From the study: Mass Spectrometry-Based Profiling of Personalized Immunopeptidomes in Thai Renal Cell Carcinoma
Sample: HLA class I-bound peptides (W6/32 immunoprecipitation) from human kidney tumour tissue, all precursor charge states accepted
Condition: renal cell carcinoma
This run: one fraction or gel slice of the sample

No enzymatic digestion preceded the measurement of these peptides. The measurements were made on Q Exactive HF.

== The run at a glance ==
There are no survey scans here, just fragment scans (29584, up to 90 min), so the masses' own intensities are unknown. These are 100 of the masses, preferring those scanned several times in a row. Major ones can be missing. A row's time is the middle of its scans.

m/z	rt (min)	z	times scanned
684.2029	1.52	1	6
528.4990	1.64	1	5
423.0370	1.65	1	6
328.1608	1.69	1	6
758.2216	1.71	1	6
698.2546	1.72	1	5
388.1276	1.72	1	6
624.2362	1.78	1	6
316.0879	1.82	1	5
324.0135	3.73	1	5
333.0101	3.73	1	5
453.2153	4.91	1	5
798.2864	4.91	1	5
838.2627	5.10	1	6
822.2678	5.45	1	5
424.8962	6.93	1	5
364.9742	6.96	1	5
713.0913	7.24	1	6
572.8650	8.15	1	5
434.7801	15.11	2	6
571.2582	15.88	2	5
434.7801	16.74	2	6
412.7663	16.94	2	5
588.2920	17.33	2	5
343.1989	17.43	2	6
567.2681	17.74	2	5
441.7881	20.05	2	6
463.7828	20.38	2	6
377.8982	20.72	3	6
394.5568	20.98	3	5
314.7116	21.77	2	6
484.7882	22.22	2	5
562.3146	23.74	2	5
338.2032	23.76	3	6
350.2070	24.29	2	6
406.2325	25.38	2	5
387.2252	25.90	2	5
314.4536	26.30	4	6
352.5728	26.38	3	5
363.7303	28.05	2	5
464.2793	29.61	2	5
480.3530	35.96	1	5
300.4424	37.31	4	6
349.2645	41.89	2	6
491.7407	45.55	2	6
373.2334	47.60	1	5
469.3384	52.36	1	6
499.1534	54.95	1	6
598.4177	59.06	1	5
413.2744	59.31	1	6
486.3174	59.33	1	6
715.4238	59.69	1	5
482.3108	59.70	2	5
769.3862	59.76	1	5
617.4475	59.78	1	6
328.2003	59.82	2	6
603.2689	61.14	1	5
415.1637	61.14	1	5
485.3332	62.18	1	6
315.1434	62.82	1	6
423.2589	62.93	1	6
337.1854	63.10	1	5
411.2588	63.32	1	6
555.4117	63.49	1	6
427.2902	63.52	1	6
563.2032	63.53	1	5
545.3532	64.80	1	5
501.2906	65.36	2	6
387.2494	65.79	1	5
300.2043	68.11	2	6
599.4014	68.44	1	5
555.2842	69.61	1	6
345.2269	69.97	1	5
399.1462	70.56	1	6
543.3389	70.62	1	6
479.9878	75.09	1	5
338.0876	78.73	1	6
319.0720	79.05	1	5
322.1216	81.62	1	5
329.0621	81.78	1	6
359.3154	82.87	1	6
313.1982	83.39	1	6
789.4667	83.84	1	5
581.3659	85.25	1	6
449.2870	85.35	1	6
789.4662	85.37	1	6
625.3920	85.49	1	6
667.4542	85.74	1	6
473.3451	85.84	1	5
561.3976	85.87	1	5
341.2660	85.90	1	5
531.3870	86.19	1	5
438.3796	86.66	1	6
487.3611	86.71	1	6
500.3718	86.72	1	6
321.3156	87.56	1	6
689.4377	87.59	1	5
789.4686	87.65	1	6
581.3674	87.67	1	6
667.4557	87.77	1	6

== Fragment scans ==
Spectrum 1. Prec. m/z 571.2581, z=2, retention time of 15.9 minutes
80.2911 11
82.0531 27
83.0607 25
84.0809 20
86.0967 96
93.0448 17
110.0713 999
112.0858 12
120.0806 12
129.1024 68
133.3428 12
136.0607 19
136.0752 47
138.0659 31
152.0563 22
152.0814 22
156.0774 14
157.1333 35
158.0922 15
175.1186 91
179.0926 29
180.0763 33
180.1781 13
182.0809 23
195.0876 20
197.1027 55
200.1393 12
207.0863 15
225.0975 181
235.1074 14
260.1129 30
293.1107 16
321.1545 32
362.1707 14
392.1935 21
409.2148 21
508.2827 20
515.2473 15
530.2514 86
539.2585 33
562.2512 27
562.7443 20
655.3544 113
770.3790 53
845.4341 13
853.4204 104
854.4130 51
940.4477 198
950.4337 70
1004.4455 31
Match: HSM[Oxidation]DFVAYR
Chance of being right: 0.99
Competing matches: none
From: Cytochrome c1, heme protein, mitochondrial (CYC1, P08574)
What each peak is: 110.0713 = immonium H, 940.4477 = y_8-CH4SO, 225.0975 = b_2, 655.3544 = y_5, 853.4204 = y_7-CH4SO, 175.1186 = y_1, 197.1027 = a_2, 770.3790 = y_6, 136.0752 = immonium Y, 539.2585 = prec-CH4SO^2+, 321.1545 = y_2-NH3, 1004.4455 = y_8, 562.2512 = prec-H2O^2+, 409.2148 = y_3, 392.1935 = y_3-NH3, 508.2827 = y_4, 562.7443 = prec-NH3^2+, 158.0922 = y_1-NH3, 207.0863 = b_2-H2O, 362.1707 = int. DFV, 235.1074 = int. AY, 120.0806 = immonium F, 112.0858 = immonium R-NH3

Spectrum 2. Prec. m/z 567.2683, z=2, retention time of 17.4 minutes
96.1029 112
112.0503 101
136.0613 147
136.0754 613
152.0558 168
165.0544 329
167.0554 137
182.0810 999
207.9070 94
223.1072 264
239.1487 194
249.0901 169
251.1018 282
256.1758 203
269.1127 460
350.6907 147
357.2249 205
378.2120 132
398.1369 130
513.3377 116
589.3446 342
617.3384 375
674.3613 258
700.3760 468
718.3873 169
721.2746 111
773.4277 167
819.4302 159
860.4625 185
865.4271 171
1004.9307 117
Match: VRTPYTM[Oxidation]SY
Chance of being right: 0.99
Competing matches: none
From: RNA-binding protein 4 (RBM4, Q9BWF3)
What each peak is: 182.0810 = y_1, 136.0754 = immonium Y, 700.3760 = b_6-H2O, 269.1127 = y_2, 617.3384 = b_5, 589.3446 = a_5, 251.1018 = y_2-H2O, 357.2249 = b_3, 256.1758 = b_2, 239.1487 = b_2-NH3, 865.4271 = b_7, 249.0901 = int. TM[Oxidation], 718.3873 = b_6, 350.6907 = b_6-H2O^2+, 398.1369 = y_3-H2O

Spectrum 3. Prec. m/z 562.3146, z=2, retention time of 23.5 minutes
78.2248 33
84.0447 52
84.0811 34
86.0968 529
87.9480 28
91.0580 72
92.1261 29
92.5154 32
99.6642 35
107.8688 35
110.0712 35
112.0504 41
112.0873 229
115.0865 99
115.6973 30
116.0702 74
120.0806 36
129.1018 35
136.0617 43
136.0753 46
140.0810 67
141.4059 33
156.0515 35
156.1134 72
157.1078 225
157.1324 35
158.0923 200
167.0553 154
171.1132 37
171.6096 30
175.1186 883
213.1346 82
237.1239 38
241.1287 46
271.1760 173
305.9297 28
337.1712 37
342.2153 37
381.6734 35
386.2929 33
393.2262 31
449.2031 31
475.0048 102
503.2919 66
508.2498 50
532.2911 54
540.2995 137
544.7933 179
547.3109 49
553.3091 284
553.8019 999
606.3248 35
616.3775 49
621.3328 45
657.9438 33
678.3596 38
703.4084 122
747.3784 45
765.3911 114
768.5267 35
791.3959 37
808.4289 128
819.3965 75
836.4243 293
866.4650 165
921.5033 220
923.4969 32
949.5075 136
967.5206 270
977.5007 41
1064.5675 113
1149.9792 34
Match: RTYSLGSALR
Chance of being right: 0.99
Competing matches: none
From: Vimentin (VIM, P08670)
What each peak is: 553.8019 = prec-NH3^2+, 175.1186 = y_1, 86.0968 = immonium L/I, 836.4243 = b_8, 553.3091 = prec-H2O^2+, 967.5206 = y_9, 112.0873 = immonium R-NH3, 157.1078 = y_1-H2O, 158.0923 = y_1-NH3, 271.1760 = y_2-NH3, 866.4650 = y_8, 949.5075 = b_9, 808.4289 = a_8, 703.4084 = y_7, 765.3911 = b_7, 819.3965 = b_8-NH3, 503.2919 = y_5, 508.2498 = b_4, 616.3775 = y_6, 241.1287 = b_2-NH3, 136.0753 = immonium Y, 621.3328 = b_5, 747.3784 = b_7-H2O, 678.3596 = b_6, 342.2153 = y_3-NH3, 171.1132 = int. LG, 393.2262 = a_3

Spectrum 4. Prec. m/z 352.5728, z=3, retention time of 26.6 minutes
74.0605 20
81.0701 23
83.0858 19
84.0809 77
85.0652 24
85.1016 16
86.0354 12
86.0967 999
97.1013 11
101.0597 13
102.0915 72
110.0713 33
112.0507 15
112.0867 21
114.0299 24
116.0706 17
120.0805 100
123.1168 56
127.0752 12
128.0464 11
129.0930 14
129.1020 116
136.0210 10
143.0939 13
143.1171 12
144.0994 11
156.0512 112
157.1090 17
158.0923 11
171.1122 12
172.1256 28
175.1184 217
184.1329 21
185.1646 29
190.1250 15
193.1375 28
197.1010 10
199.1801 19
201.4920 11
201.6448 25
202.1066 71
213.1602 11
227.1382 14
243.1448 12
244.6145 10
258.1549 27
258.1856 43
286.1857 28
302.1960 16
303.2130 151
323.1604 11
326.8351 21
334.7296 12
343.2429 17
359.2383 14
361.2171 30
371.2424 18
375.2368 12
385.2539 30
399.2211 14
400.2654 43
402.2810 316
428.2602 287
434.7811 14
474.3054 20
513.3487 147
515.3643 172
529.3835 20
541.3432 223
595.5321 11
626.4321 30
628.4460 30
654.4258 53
Match: RTLGLLVKR
Chance of being right: 0.99
Competing matches: none
From: Partitioning defective 3 homolog (PARD3, Q8TEW0)
What each peak is: 86.0967 = immonium L/I, 402.2810 = y_3, 428.2602 = b_4, 541.3432 = b_5, 175.1184 = y_1, 515.3643 = y_4, 303.2130 = y_2, 513.3487 = a_5, 84.0809 = immonium K-NH3, 654.4258 = b_6, 400.2654 = a_4, 258.1856 = y_4^2+, 628.4460 = y_5, 626.4321 = a_6, 385.2539 = y_3-NH3, 185.1646 = int. LV-CO, 286.1857 = y_2-NH3, 258.1549 = b_2, 201.6448 = y_3^2+, 112.0867 = immonium R-NH3, 74.0605 = immonium T, 371.2424 = b_3, 157.1090 = y_1-H2O, 171.1122 = int. LG, 143.1171 = int. LG-CO, 213.1602 = int. LV, 158.0923 = y_1-NH3

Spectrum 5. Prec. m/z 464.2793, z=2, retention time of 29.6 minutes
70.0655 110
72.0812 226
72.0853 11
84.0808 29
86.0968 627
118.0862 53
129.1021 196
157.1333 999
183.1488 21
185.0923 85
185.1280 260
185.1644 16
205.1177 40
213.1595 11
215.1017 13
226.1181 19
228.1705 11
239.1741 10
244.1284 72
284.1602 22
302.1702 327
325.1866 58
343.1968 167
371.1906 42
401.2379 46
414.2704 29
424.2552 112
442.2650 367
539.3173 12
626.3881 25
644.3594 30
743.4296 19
Match: AIVDKVPSV
Chance of being right: 0.99
Competing matches: none
From: Coatomer subunit gamma-1 (COPG1, Q9Y678)
What each peak is: 157.1333 = a_2, 86.0968 = immonium L/I, 442.2650 = int. VDKV, 302.1702 = y_3, 185.1280 = b_2, 72.0812 = immonium V, 343.1968 = int. VDK, 70.0655 = immonium P, 185.0923 = int. PS, 244.1284 = int. DK, 118.0862 = y_1, 401.2379 = y_4, 205.1177 = y_2, 644.3594 = y_6, 84.0808 = immonium K-NH3, 626.3881 = b_6, 284.1602 = y_3-H2O, 743.4296 = y_7, 185.1644 = int. IV-CO, 215.1017 = int. VD, 213.1595 = int. IV, 228.1705 = int. KV

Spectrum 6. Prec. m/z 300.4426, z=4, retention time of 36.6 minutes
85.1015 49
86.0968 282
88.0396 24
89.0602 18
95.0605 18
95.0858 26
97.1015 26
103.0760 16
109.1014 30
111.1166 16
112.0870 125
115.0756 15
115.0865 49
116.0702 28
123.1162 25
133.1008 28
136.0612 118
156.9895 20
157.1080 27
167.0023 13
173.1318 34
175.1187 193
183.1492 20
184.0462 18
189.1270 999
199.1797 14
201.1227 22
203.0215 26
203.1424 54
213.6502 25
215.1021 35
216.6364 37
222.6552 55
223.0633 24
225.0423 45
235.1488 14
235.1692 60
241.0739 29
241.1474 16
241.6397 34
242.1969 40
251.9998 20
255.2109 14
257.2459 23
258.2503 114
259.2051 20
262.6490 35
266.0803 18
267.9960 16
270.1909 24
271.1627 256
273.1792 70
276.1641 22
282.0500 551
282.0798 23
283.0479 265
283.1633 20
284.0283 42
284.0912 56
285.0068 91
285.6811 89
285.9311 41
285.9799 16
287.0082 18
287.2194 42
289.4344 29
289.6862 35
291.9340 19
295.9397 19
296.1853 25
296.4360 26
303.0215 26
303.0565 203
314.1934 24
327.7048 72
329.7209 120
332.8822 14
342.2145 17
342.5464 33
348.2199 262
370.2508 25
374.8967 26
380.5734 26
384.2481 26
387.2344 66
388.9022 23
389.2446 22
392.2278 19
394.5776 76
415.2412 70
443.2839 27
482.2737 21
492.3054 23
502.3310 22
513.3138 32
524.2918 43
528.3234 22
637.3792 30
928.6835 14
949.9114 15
Match: RLRDLLTRR
Chance of being right: 0.99
Competing matches: none
From: Delta(3,5)-Delta(2,4)-dienoyl-CoA isomerase, mitochondrial (ECH1, Q13011)
What each peak is: 86.0968 = immonium L/I, 348.2199 = y_8^3+, 271.1627 = b_4^2+, 175.1187 = y_1, 112.0870 = immonium R-NH3, 329.7209 = y_5^2+, 327.7048 = b_5^2+, 273.1792 = y_4^2+, 415.2412 = y_3-NH3, 387.2344 = y_6^2+, 524.2918 = b_4-NH3, 242.1969 = a_2, 216.6364 = y_3^2+, 262.6490 = b_4-NH3^2+, 513.3138 = y_8-NH3^2+, 637.3792 = b_5-NH3, 157.1080 = y_1-H2O, 384.2481 = b_6^2+, 296.4360 = prec-NH3^4+ isotope, 213.6502 = b_3^2+, 296.1853 = prec-NH3^4+, 314.1934 = y_2-NH3, 88.0396 = immonium D, 270.1909 = b_2, 528.3234 = y_4-NH3, 295.9397 = prec-H2O^4+, 342.2145 = b_8^3+

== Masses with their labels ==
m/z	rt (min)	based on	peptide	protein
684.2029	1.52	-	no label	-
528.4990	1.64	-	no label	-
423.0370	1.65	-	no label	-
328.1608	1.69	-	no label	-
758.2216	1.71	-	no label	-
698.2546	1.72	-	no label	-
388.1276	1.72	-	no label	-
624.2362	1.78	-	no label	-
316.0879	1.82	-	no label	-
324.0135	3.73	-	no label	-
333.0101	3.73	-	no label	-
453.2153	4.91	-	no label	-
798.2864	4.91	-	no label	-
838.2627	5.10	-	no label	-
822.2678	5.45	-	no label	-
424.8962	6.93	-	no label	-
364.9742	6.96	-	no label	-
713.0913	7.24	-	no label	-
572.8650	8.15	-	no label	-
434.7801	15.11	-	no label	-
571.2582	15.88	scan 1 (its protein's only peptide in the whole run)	HSM[Oxidation]DFVAYR	CYC1 (rests on one peptide)
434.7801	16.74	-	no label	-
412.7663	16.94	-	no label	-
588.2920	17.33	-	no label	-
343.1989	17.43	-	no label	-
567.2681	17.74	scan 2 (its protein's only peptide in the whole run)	VRTPYTM[Oxidation]SY	RBM4 (rests on one peptide)
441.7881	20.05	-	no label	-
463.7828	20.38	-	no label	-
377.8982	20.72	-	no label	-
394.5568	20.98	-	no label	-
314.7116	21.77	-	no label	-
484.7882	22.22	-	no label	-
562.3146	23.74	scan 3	RTYSLGSALR	VIM
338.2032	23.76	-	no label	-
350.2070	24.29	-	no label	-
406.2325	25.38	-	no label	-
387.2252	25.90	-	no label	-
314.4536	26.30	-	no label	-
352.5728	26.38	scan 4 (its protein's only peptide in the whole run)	RTLGLLVKR	PARD3 (rests on one peptide)
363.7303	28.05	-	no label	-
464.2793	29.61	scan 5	AIVDKVPSV	COPG1
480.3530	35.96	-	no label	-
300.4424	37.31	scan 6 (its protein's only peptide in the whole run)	RLRDLLTRR	ECH1 (rests on one peptide)
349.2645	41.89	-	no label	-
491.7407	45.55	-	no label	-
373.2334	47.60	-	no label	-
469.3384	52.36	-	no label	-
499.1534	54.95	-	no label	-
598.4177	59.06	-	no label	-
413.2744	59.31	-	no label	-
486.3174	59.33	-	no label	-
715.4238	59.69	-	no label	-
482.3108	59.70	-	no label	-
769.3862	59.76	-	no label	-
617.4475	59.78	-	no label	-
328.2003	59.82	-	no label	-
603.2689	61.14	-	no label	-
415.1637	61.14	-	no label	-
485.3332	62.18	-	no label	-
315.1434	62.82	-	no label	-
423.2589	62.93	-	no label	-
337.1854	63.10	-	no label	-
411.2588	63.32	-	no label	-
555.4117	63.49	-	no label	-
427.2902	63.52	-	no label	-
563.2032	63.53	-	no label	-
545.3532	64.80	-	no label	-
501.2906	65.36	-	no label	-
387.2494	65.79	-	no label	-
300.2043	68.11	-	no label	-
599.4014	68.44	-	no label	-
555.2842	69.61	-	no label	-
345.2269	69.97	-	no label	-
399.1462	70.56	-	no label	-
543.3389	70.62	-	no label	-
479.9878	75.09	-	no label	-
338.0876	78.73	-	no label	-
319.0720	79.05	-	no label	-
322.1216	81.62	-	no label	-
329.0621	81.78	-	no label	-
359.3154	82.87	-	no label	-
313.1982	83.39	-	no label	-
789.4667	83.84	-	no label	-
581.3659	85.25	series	probably an ethoxylated polymer, in a series 44.026 Da apart in neutral mass	-
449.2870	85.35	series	probably an ethoxylated polymer, in a series 44.026 Da apart in neutral mass	-
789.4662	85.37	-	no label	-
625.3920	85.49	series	probably an ethoxylated polymer, in a series 44.026 Da apart in neutral mass	-
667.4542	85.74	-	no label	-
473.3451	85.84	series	probably an ethoxylated polymer, in a series 44.026 Da apart in neutral mass	-
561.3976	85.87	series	probably an ethoxylated polymer, in a series 44.026 Da apart in neutral mass	-
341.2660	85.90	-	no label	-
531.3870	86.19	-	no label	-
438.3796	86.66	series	probably an ethoxylated polymer, in a series 44.026 Da apart in neutral mass	-
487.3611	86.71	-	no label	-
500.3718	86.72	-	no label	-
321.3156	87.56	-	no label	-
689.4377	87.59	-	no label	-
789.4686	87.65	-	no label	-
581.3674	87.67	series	probably an ethoxylated polymer, in a series 44.026 Da apart in neutral mass	-
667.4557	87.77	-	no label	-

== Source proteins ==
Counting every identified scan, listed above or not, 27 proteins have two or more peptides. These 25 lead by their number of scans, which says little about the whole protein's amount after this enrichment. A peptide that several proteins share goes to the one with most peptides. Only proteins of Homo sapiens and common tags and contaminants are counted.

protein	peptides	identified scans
Clathrin heavy chain 1 (CLTC, Q00610)	2	28
Vimentin (VIM, P08670)	4	16
Thioredoxin-interacting protein (TXNIP, Q9H3M7)	3	10
Apolipoprotein B-100 (APOB, P04114)	2	10
Histone H2A type 1-B/E (H2AC4, P04908) (or a close relative)	3	9
Coatomer subunit gamma-1 (COPG1, Q9Y678)	2	7
Albumin (ALB, P02769, Bos taurus), a common contaminant	2	7
E3 ubiquitin-protein ligase RNF213 (RNF213, Q63HN8)	3	5
Cyclin-dependent kinase 17 (CDK17, Q00537)	3	5
ATP-binding cassette sub-family F member 2 (ABCF2, Q9UG63)	2	5
DNA damage-binding protein 1 (DDB1, Q16531)	2	4
Eukaryotic translation initiation factor 3 subunit C-like protein (EIF3CL, B5ME19) (or a close relative)	2	4
Dual specificity calcium/calmodulin-dependent 3',5'-cyclic nucleotide phosphodiesterase 1A (PDE1A, P54750) (or a close relative)	2	4
Fructose-bisphosphate aldolase A (ALDOA, P04075)	2	4
Renin receptor (ATP6AP2, O75787)	2	4
Lon protease homolog 2, peroxisomal (LONP2, Q86WA8)	2	4
Integrator complex assembly factor BRAT1 (BRAT1, Q6PJG6)	2	3
Hemoglobin subunit alpha (HBA1, P69905)	2	3
Protein transport protein Sec23B (SEC23B, Q15437)	2	3
Phosphatidylinositol 4-phosphate 3-kinase C2 domain-containing subunit alpha (PIK3C2A, O00443)	2	3
Small ribosomal subunit protein uS3 (RPS3, P23396)	2	3
Transforming growth factor-beta-induced protein ig-h3 (TGFBI, Q15582)	2	2
Retinoblastoma-associated protein (RB1, P06400)	2	2
Far upstream element-binding protein 2 (KHSRP, Q92945)	2	2
DNA topoisomerase 2-beta (TOP2B, Q02880)	2	2